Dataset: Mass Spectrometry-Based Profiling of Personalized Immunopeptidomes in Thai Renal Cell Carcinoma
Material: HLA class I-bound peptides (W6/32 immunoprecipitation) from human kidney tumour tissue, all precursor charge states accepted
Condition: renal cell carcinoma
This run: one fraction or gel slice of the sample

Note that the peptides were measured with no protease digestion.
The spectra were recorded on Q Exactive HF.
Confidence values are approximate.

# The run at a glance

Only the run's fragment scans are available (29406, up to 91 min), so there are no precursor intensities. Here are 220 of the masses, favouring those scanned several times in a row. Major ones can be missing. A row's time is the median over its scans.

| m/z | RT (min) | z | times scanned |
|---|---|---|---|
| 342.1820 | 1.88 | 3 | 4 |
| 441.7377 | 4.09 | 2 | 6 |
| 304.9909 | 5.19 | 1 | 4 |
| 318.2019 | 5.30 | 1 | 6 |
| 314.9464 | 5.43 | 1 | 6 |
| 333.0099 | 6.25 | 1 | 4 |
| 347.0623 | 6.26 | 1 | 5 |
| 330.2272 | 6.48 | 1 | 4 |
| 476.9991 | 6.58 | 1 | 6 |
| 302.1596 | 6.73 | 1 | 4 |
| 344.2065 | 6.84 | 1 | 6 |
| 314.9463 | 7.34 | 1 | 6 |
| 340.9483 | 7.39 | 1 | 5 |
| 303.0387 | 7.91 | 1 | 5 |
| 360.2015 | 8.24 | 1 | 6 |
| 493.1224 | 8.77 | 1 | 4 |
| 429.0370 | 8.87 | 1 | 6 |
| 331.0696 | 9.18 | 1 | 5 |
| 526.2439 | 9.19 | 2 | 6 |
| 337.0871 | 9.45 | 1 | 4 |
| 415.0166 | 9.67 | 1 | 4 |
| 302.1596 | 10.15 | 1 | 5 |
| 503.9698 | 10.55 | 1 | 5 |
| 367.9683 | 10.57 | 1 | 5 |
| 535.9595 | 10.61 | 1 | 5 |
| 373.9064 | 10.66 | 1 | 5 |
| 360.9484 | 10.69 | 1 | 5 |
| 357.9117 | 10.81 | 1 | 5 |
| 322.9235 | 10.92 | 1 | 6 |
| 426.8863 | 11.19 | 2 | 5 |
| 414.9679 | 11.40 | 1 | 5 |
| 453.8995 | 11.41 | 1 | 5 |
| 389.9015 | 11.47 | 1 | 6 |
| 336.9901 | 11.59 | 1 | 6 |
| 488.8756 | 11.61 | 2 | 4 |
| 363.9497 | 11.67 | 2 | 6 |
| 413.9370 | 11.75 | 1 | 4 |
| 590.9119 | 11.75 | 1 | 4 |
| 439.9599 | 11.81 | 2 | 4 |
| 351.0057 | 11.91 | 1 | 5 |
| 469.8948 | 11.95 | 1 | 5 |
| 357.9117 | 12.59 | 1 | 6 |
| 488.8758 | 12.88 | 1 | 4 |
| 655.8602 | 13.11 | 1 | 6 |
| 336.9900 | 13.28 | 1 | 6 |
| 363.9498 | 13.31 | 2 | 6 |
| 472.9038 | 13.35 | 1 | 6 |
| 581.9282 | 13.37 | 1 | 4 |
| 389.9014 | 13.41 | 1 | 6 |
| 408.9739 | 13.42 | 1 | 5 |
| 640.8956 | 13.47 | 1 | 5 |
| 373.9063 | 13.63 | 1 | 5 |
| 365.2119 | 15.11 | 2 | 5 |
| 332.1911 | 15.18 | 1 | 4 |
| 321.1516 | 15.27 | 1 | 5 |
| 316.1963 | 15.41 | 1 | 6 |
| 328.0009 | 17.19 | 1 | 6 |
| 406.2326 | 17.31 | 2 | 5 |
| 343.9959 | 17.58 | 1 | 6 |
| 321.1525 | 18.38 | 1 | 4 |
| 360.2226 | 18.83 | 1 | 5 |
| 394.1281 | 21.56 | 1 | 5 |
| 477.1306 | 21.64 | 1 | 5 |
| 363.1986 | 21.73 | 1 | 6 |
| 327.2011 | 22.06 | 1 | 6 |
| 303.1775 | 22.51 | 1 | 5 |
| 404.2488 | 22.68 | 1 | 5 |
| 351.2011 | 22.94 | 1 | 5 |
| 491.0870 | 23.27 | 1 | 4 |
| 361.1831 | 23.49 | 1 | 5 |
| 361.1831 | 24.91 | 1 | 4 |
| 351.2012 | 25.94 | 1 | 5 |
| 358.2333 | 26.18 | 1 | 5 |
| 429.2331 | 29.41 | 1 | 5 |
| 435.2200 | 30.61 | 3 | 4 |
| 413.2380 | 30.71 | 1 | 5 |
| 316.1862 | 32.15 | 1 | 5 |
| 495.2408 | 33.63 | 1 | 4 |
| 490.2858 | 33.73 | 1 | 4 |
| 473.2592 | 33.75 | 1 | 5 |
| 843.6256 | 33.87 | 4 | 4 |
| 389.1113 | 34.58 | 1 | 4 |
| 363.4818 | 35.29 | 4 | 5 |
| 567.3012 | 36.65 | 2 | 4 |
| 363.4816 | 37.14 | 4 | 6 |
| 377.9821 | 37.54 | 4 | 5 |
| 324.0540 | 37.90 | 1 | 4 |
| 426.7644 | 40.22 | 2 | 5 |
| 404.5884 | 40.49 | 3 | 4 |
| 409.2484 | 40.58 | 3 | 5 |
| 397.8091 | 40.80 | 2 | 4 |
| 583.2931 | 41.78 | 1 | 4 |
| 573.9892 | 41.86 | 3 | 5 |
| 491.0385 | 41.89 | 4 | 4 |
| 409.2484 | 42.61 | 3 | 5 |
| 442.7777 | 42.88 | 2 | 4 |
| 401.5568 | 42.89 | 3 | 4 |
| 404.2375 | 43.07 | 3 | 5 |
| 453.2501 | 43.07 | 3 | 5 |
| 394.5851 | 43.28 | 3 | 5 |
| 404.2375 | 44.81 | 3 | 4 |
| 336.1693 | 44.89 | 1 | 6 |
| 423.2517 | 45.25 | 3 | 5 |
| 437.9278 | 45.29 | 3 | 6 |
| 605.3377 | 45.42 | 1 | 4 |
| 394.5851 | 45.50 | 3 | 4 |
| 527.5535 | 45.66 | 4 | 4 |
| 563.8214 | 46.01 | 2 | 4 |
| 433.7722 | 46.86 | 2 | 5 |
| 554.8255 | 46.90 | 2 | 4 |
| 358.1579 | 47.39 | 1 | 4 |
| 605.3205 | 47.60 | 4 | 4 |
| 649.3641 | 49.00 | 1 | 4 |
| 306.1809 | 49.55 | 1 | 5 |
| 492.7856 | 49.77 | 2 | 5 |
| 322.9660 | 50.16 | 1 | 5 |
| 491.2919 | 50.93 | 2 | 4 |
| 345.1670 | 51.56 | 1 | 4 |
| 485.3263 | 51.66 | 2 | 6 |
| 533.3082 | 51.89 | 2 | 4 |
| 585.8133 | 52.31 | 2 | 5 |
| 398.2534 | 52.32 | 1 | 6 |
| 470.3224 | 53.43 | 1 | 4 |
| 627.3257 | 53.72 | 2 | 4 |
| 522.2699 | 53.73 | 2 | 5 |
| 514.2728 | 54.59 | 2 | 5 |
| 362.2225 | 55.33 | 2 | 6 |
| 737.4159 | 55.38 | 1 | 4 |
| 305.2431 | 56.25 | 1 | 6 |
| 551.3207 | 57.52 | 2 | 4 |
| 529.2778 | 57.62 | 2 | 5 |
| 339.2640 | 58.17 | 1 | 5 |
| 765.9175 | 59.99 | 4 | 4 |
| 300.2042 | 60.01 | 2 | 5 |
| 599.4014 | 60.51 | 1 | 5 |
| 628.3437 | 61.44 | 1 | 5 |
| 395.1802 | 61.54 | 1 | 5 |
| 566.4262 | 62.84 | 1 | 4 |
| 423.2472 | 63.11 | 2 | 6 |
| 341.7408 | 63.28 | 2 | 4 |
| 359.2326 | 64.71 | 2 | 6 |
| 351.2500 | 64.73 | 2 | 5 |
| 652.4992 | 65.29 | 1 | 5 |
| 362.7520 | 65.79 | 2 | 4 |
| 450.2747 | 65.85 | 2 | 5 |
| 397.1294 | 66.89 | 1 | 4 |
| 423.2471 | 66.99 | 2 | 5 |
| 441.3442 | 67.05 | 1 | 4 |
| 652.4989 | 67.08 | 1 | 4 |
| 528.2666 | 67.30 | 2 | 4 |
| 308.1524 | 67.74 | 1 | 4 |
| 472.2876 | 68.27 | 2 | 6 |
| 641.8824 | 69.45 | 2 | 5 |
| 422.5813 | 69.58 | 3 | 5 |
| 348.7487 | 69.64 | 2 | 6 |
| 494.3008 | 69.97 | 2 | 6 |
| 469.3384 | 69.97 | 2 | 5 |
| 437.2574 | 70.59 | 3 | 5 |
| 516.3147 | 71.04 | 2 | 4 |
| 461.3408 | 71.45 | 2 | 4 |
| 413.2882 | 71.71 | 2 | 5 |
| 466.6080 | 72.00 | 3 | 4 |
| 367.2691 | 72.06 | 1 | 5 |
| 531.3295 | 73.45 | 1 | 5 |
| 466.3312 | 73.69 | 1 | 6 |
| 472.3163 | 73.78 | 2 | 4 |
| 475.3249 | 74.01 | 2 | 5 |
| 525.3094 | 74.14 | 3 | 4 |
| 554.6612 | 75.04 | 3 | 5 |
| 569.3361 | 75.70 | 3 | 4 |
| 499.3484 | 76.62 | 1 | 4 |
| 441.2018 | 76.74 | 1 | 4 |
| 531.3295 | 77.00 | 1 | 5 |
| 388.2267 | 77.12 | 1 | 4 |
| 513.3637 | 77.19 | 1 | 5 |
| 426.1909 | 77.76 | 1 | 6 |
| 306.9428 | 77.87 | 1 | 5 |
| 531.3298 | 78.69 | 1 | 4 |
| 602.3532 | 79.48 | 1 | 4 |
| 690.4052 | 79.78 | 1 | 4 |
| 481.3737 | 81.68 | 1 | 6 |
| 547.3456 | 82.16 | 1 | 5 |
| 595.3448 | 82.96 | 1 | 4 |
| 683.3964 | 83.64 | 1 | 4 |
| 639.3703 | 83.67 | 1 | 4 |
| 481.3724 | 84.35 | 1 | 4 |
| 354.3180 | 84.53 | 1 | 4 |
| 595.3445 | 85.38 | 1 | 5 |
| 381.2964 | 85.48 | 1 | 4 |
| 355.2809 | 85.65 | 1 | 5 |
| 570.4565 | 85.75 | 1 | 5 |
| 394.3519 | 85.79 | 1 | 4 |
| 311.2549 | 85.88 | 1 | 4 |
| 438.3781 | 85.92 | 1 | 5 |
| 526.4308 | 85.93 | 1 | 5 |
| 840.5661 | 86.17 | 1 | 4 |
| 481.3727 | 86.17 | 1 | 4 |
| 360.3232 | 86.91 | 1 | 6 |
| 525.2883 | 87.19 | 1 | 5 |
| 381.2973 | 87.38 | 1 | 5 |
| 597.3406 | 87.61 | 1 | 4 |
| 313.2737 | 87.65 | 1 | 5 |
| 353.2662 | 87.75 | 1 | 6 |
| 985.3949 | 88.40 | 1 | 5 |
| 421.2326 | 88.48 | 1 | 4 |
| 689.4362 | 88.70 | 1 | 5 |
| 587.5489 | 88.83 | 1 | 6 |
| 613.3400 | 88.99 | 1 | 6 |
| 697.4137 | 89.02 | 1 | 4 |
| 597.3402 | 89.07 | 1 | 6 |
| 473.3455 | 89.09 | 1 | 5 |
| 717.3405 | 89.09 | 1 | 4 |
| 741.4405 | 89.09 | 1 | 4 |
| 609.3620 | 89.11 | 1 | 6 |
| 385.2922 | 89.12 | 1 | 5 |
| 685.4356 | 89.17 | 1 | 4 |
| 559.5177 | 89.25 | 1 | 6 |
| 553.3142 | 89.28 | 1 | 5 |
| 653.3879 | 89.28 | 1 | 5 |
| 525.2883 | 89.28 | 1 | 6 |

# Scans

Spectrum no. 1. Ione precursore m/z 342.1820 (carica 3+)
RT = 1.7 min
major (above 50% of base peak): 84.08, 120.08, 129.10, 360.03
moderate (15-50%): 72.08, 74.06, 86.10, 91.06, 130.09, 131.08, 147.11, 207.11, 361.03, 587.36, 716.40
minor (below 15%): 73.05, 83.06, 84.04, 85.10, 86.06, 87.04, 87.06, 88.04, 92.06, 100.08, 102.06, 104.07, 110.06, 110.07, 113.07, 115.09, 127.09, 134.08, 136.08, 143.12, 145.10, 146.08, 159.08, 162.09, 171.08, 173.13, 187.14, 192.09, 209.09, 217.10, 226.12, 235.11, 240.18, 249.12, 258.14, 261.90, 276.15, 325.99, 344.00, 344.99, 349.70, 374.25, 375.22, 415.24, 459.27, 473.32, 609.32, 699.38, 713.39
Best hit: ATDKSFVEK
Conf.: 0.95
Source protein: Myosin-9 (MYH9, P35579) (or a close relative)
Peak annotations: 147.11 y1, 74.06 y1^2, 276.15 y2, 375.22 y3, 609.32 y5, 129.10 y1-18, 130.09 y1-17, 258.14 y2-18, 145.10 a2, 72.08 immonium V, 84.04 immonium E-18, 84.08 immonium K-17, 88.04 immonium D, 102.06 immonium E, 120.08 immonium F

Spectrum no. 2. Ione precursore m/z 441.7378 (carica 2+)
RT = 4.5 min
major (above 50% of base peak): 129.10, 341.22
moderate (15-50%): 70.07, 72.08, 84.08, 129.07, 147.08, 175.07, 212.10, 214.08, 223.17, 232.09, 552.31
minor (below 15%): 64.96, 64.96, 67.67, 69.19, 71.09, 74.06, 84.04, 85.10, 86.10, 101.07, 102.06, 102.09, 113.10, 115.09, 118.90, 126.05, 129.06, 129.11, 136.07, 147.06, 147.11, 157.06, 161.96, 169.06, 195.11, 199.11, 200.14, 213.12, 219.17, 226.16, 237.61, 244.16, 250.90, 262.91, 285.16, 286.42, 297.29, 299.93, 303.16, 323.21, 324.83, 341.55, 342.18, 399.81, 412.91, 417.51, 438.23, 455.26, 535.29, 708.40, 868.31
Best hit: SSGVPNPPK
Conf.: 0.99
Source protein: General transcription factor 3C polypeptide 2 (GTF3C2, Q8WUA4)
Peak annotations: 147.11 y1, 244.16 y2, 341.22 y3, 455.26 y4, 552.31 y5, 708.40 y7, 175.07 b2, 232.09 b3, 129.10 y1-18, 226.16 y2-18, 323.21 y3-18, 438.23 y4-17, 535.29 y5-17, 157.06 b2-18, 214.08 b3-18, 147.08 a2, 195.11 PP internal, 212.10 PN internal, 70.07 immonium P, 72.08 immonium V, 84.08 immonium K-17

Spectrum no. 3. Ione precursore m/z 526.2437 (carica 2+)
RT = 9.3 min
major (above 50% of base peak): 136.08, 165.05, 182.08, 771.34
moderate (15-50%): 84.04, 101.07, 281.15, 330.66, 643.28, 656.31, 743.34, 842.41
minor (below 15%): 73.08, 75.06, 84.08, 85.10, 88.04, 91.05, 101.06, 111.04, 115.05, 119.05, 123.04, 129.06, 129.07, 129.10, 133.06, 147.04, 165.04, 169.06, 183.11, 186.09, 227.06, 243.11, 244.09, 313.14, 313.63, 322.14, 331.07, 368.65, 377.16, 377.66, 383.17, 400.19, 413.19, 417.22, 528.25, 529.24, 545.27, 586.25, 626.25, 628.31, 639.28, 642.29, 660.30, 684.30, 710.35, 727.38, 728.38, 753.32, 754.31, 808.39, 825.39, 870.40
Best hit: DQREGGQVY
Conf.: 0.99
Source protein: Proteasome subunit beta type-9 (PSMB9, P28065)
Peak annotations: 182.08 y1, 281.15 y2, 808.39 y7, 244.09 b2, 400.19 b3, 586.25 b5, 643.28 b6, 322.14 b6^2, 771.34 b7, 870.40 b8, 227.06 b2-17, 383.17 b3-17, 626.25 b6-17, 313.14 b6-18^2, 753.32 b7-18, 754.31 b7-17, 377.16 b7-18^2, 377.66 b7-17^2, 88.04 a1, 743.34 a7, 842.41 a8, 115.05 GG internal, 186.09 GQ internal, 243.11 GGQ internal, 84.04 immonium E-18, 101.07 immonium Q, 136.08 immonium Y

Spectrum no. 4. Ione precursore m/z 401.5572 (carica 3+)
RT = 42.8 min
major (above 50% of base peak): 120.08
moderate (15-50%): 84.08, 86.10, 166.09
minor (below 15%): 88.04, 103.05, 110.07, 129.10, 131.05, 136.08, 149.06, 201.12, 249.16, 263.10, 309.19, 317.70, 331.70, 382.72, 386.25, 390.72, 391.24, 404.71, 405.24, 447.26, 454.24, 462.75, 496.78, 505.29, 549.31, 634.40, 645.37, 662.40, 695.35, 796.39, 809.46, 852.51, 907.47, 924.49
Best hit: KTRYIFDLF
Conf.: 0.99
Source protein: Protein BUD31 homolog (BUD31, P41223)
Peak annotations: 166.09 y1, 386.25 b3, 549.31 b4, 662.40 b5, 331.70 b5^2, 809.46 b6, 405.24 b6^2, 924.49 b7, 462.75 b7^2, 645.37 b5-17, 907.47 b7-17, 454.24 b7-17^2, 634.40 a5, 263.10 FD internal, 84.08 immonium K-17, 86.10 immonium L/I, 88.04 immonium D, 120.08 immonium F, 136.08 immonium Y

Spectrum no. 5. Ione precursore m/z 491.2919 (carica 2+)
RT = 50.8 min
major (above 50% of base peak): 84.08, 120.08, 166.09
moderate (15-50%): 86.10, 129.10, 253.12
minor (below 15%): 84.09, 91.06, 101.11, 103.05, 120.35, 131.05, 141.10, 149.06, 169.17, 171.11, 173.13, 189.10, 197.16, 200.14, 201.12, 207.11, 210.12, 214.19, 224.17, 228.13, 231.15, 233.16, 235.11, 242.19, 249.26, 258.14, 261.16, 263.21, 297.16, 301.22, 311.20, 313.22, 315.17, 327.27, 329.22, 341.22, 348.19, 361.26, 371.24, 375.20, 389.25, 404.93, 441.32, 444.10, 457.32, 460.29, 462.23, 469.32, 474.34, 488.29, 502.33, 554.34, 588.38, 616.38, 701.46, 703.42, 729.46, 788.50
Best hit: KLFIGGLSF
Conf.: 0.99
Source protein: Heterogeneous nuclear ribonucleoprotein A1 (HNRNPA1, P09651) (or a close relative)
Peak annotations: 166.09 y1, 253.12 y2, 242.19 b2, 389.25 b3, 502.33 b4, 616.38 b6, 729.46 b7, 235.11 y2-18, 348.19 y3-18, 462.23 y5-18, 224.17 b2-18, 371.24 b3-18, 101.11 a1, 214.19 a2, 361.26 a3, 474.34 a4, 588.38 a6, 701.46 a7, 171.11 IG internal, 173.13 LS-28 internal, 201.12 LS internal, 228.13 IGG internal, 233.16 LF-28 internal, 258.14 GLS internal, 261.16 LF internal, 315.17 GGLS internal, 341.22 IGGL internal, 375.20 FIGG internal, 84.08 immonium K-17, 86.10 immonium L/I, 120.08 immonium F

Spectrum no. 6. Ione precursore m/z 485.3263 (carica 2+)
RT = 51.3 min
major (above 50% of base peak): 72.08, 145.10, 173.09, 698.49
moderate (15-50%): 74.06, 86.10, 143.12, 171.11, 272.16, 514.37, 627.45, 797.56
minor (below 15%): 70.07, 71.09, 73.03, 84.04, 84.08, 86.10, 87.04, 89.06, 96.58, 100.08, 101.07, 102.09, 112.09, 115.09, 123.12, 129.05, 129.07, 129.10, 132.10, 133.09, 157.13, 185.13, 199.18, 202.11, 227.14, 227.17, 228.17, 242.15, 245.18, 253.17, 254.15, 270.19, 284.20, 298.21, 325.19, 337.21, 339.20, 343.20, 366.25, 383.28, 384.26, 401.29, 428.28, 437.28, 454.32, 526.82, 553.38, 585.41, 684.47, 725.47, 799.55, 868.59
Best hit: TAVALLRLL
Conf.: 0.99
Source protein: Malectin (MLEC, Q14165)
Peak annotations: 132.10 y1, 245.18 y2, 401.29 y3, 514.37 y4, 627.45 y5, 698.49 y6, 797.56 y7, 868.59 y8, 173.09 b2, 272.16 b3, 343.20 b4, 725.47 b7, 227.17 y2-18, 383.28 y3-18, 384.26 y3-17, 254.15 b3-18, 325.19 b4-18, 74.06 a1, 145.10 a2, 143.12 AV-28 internal, 157.13 AL-28 internal, 171.11 AV internal, 185.13 AL internal, 242.15 AVA internal, 270.19 LR internal, 284.20 VAL internal, 298.21 ALL internal, 72.08 immonium V, 86.10 immonium L/I, 112.09 immonium R-17

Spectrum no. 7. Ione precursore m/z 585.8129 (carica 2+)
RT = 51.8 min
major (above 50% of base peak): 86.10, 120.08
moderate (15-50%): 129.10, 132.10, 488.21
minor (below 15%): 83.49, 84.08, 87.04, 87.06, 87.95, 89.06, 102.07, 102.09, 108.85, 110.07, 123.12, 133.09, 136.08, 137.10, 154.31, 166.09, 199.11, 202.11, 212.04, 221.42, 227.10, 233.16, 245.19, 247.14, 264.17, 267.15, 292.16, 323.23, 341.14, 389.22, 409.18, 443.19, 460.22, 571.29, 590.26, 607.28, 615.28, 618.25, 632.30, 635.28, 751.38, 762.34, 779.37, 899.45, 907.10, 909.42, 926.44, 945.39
Best hit: KYPENFFLL
Conf.: 0.99
Source protein: Serine/threonine-protein phosphatase PP1-alpha catalytic subunit (PPP1CA, P62136) (or a close relative)
Peak annotations: 132.10 y1, 245.19 y2, 292.16 b2, 389.22 b3, 632.30 b5, 779.37 b6, 926.44 b7, 615.28 b5-17, 762.34 b6-17, 909.42 b7-17, 264.17 a2, 751.38 a6, 199.11 PE-28 internal, 227.10 PE internal, 341.14 PEN internal, 409.18 NFF internal, 488.21 PENF internal, 635.28 PENFF internal, 84.08 immonium K-17, 86.10 immonium L/I, 87.06 immonium N, 120.08 immonium F, 136.08 immonium Y

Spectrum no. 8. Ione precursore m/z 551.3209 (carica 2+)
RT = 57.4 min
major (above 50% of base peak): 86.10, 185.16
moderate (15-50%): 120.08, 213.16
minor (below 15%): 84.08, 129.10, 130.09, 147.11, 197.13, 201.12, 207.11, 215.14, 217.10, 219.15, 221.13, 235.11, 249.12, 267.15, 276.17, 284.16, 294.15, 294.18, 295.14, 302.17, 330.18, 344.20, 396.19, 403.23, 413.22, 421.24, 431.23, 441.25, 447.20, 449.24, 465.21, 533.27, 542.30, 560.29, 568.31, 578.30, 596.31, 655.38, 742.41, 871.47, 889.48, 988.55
Best hit: IVFSLTFFK
Conf.: 0.99
Source protein: MICOS complex subunit MIC10 (MICOS10, Q5TGZ0)
Peak annotations: 147.11 y1, 294.18 y2, 441.25 y3, 542.30 y4, 655.38 y5, 742.41 y6, 889.48 y7, 988.55 y8, 213.16 b2, 129.10 y1-18, 130.09 y1-17, 276.17 y2-18, 871.47 y7-18, 185.16 a2, 197.13 LT-18 internal, 201.12 SL internal, 207.11 FS-28 internal, 215.14 LT internal, 217.10 FS-18 internal, 221.13 TF-28 internal, 235.11 FS internal, 249.12 TF internal, 267.15 FF-28 internal, 284.16 SLT-18 internal, 295.14 FF internal, 302.17 SLT internal, 396.19 TFF internal, 449.24 FSLT internal, 84.08 immonium K-17, 86.10 immonium L/I, 120.08 immonium F

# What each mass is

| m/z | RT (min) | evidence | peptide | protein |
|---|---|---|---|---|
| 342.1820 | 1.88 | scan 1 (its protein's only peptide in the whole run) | ATDKSFVEK | MYH9 (or a close relative) (rests on one peptide) |
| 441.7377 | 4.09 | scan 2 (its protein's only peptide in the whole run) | SSGVPNPPK | GTF3C2 (rests on one peptide) |
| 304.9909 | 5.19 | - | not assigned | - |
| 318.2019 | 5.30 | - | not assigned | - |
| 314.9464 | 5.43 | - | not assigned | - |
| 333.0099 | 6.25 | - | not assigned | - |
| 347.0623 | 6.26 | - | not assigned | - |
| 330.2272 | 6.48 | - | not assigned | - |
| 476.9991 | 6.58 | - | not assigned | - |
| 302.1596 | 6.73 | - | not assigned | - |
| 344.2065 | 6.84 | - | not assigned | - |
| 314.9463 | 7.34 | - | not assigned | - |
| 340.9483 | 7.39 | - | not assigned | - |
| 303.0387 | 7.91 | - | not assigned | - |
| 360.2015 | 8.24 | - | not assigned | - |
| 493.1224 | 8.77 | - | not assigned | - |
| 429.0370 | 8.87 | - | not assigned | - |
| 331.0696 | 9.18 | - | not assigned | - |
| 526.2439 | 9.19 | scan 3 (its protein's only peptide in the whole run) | DQREGGQVY | PSMB9 (rests on one peptide) |
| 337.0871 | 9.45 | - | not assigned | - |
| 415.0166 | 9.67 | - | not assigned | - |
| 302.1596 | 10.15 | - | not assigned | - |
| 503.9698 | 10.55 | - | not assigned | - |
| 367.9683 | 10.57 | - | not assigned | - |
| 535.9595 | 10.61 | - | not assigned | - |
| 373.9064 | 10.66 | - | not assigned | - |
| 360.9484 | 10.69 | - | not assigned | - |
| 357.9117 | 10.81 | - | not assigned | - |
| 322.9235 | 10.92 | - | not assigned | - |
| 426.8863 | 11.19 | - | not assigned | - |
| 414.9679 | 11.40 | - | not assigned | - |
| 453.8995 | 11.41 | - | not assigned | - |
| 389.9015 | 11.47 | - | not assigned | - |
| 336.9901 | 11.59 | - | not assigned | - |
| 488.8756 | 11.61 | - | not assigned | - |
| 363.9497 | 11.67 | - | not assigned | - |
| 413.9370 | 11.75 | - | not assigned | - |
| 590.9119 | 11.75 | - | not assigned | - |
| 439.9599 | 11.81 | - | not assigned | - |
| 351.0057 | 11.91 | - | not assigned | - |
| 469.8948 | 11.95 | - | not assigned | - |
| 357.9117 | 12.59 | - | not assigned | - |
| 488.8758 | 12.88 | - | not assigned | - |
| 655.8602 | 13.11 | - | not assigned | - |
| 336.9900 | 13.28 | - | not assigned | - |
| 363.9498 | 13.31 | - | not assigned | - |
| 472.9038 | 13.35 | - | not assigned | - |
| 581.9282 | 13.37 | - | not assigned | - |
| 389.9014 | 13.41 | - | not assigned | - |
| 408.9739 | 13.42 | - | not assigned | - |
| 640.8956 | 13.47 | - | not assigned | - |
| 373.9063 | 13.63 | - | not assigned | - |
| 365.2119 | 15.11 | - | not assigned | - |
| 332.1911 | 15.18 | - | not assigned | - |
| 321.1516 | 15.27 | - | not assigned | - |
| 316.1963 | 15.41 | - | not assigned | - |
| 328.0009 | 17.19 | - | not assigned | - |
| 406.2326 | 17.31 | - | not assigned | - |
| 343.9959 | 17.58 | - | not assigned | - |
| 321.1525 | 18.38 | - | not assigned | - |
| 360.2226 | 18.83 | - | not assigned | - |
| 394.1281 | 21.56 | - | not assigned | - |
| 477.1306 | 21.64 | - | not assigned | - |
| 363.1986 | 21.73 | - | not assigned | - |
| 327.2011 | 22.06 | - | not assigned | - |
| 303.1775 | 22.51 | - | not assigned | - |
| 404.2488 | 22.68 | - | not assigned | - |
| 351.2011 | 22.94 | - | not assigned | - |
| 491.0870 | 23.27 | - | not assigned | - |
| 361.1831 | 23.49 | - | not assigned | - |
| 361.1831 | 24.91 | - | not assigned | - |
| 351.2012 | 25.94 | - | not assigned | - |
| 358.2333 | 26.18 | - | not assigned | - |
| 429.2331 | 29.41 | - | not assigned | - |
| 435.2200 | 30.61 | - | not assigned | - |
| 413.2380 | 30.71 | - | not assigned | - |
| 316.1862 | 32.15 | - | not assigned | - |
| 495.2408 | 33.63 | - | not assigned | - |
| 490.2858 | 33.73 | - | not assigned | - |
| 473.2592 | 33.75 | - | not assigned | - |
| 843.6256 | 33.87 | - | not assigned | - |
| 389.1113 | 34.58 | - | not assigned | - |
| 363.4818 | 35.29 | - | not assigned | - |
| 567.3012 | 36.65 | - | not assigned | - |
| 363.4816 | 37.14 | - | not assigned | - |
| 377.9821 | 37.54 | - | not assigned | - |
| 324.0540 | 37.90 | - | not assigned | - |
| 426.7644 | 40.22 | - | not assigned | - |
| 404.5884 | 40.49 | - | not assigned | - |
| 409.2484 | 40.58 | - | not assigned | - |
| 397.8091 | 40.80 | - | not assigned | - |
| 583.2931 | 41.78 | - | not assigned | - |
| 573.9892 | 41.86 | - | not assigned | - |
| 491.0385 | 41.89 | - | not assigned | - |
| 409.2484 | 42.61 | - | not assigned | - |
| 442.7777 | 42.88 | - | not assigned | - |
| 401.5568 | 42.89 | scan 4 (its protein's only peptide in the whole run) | KTRYIFDLF | BUD31 (rests on one peptide) |
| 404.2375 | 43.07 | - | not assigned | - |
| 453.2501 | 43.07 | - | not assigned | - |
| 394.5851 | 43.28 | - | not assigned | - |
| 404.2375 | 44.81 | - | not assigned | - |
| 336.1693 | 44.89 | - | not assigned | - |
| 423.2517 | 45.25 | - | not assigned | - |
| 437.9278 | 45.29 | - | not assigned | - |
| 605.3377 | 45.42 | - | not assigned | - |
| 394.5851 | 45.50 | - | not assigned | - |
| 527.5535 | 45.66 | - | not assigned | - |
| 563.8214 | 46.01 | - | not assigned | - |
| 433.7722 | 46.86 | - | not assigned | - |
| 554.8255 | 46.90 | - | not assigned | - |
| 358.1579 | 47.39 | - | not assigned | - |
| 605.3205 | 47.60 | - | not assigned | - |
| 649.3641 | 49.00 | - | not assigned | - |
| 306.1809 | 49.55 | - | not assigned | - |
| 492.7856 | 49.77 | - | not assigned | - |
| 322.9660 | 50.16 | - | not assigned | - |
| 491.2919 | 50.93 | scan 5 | KLFIGGLSF | HNRNPA1 (or a close relative) |
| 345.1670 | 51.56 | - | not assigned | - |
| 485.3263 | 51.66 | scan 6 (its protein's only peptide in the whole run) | TAVALLRLL | MLEC (rests on one peptide) |
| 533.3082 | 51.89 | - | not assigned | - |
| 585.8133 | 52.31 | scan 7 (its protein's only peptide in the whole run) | KYPENFFLL | PPP1CA (or a close relative) (rests on one peptide) |
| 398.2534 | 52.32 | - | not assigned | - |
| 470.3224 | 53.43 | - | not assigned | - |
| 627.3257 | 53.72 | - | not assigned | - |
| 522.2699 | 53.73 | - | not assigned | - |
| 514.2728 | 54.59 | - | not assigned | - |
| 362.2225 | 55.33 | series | probably an ethoxylated polymer, one of a series 44.026 Da apart in neutral mass | - |
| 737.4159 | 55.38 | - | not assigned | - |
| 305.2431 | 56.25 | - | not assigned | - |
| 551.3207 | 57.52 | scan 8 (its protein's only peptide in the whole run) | IVFSLTFFK | MICOS10 (rests on one peptide) |
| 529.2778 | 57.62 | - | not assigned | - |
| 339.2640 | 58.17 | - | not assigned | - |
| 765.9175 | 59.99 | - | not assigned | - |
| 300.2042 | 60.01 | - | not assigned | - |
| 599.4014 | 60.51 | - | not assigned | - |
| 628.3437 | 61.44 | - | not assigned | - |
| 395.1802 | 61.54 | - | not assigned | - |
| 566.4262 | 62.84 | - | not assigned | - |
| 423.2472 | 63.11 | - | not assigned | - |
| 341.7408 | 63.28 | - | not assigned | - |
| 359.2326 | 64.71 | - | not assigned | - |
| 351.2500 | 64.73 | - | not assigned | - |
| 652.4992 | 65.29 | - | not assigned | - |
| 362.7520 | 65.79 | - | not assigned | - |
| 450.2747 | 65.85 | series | probably an ethoxylated polymer, one of a series 44.026 Da apart in neutral mass | - |
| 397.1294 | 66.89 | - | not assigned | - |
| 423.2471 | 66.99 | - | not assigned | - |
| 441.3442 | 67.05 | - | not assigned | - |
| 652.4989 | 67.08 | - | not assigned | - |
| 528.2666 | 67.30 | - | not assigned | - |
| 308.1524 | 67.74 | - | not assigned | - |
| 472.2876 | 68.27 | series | probably an ethoxylated polymer, one of a series 44.026 Da apart in neutral mass | - |
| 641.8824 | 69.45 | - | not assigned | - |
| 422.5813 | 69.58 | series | probably an ethoxylated polymer, one of a series 44.026 Da apart in neutral mass | - |
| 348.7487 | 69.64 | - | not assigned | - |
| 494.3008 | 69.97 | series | probably an ethoxylated polymer, one of a series 44.026 Da apart in neutral mass | - |
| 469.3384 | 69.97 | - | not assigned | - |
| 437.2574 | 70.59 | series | probably an ethoxylated polymer, one of a series 44.026 Da apart in neutral mass | - |
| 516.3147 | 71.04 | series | probably an ethoxylated polymer, one of a series 44.026 Da apart in neutral mass | - |
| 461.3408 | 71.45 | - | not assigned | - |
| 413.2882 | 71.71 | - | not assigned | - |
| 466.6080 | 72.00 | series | probably an ethoxylated polymer, one of a series 44.026 Da apart in neutral mass | - |
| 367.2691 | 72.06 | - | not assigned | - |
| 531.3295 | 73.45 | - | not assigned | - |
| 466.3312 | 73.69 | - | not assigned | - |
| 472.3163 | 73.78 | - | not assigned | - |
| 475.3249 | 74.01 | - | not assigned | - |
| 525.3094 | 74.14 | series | probably an ethoxylated polymer, one of a series 44.026 Da apart in neutral mass | - |
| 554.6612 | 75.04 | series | probably an ethoxylated polymer, one of a series 44.026 Da apart in neutral mass | - |
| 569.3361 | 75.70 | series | probably an ethoxylated polymer, one of a series 44.026 Da apart in neutral mass | - |
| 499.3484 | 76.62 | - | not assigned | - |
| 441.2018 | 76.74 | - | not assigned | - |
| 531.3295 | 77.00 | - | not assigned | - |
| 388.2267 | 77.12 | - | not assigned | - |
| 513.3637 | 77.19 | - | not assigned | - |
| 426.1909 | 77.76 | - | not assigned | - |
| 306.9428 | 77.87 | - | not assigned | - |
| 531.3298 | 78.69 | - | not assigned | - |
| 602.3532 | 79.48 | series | probably an ethoxylated polymer, one of a series 44.026 Da apart in neutral mass | - |
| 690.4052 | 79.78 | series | probably an ethoxylated polymer, one of a series 44.026 Da apart in neutral mass | - |
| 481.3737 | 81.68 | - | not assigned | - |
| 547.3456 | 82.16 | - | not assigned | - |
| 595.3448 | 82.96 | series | probably an ethoxylated polymer, one of a series 44.026 Da apart in neutral mass | - |
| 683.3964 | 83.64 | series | probably an ethoxylated polymer, one of a series 44.026 Da apart in neutral mass | - |
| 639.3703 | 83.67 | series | probably an ethoxylated polymer, one of a series 44.026 Da apart in neutral mass | - |
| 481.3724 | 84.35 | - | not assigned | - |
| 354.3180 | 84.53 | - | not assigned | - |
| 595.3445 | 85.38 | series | probably an ethoxylated polymer, one of a series 44.026 Da apart in neutral mass | - |
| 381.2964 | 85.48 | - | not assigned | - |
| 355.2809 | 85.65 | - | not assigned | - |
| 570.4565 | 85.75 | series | probably an ethoxylated polymer, one of a series 44.026 Da apart in neutral mass | - |
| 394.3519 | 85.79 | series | probably an ethoxylated polymer, one of a series 44.026 Da apart in neutral mass | - |
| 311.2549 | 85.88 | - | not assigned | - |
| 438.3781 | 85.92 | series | probably an ethoxylated polymer, one of a series 44.026 Da apart in neutral mass | - |
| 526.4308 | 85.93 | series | probably an ethoxylated polymer, one of a series 44.026 Da apart in neutral mass | - |
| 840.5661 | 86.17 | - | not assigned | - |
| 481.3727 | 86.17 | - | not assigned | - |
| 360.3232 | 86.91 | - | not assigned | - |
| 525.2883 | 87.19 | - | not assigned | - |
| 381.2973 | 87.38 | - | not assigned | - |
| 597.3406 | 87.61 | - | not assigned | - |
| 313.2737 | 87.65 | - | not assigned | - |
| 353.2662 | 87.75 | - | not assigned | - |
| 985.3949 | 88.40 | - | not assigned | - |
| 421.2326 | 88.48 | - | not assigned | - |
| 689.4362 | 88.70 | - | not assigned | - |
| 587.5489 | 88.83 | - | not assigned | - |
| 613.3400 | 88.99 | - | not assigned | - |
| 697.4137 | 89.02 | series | probably an ethoxylated polymer, one of a series 44.026 Da apart in neutral mass | - |
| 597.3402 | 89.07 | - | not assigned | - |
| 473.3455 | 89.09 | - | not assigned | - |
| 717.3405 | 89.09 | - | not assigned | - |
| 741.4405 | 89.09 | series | probably an ethoxylated polymer, one of a series 44.026 Da apart in neutral mass | - |
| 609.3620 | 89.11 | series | probably an ethoxylated polymer, one of a series 44.026 Da apart in neutral mass | - |
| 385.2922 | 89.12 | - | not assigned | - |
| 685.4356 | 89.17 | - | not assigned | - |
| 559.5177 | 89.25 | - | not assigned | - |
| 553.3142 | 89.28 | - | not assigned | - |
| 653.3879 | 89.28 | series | probably an ethoxylated polymer, one of a series 44.026 Da apart in neutral mass | - |
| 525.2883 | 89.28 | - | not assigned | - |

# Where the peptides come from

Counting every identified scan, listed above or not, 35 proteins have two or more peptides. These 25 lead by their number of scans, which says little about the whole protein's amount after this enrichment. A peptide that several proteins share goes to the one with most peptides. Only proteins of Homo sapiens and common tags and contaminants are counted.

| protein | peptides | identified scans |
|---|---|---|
| Semaphorin-4B (SEMA4B, Q9NPR2) (or a close relative) | 2 | 8 |
| Vimentin (VIM, P08670) | 5 | 7 |
| Thymosin beta-10 (TMSB10, P63313) | 2 | 7 |
| F-box/WD repeat-containing protein 11 (FBXW11, Q9UKB1) | 3 | 6 |
| Clathrin heavy chain 1 (CLTC, Q00610) | 3 | 6 |
| Microtubule-actin cross-linking factor 1, isoforms 1/2/3/4/5 (MACF1, Q9UPN3) | 4 | 5 |
| RNA-binding protein EWS (EWSR1, Q01844) | 3 | 4 |
| Histone H2B type 1-K (H2BC12, O60814) (or a close relative) | 2 | 4 |
| Synaptotagmin-like protein 2 (SYTL2, Q9HCH5) | 2 | 4 |
| Transmembrane protein 41B (TMEM41B, Q5BJD5) | 2 | 4 |
| Interferon alpha-inducible protein 27, mitochondrial (IFI27, P40305) | 3 | 3 |
| Fibrinogen alpha chain (FGA, P02671) | 3 | 3 |
| Hemoglobin subunit beta (HBB, P68871) | 3 | 3 |
| WASH complex subunit 4 (WASHC4, Q2M389) | 3 | 3 |
| Guanylate-binding protein 1 (GBP1, P32455) (or a close relative) | 2 | 3 |
| Tripeptidyl-peptidase 1 (TPP1, O14773) | 2 | 3 |
| BOS complex subunit NOMO1 (NOMO1, Q15155) (or a close relative) | 2 | 3 |
| Double-stranded RNA-specific adenosine deaminase (ADAR, P55265) | 2 | 3 |
| Microtubule-associated protein 4 (MAP4, P27816) | 2 | 3 |
| Protein TASOR (TASOR, Q9UK61) | 2 | 3 |
| Polypyrimidine tract-binding protein 3 (PTBP3, O95758) (or a close relative) | 2 | 2 |
| Septin-4 (SEPTIN4, O43236) (or a close relative) | 2 | 2 |
| Catenin alpha-1 (CTNNA1, P35221) | 2 | 2 |
| Cytoplasmic dynein 1 heavy chain 1 (DYNC1H1, Q14204) | 2 | 2 |
| RNA-binding protein FUS (FUS, P35637) | 2 | 2 |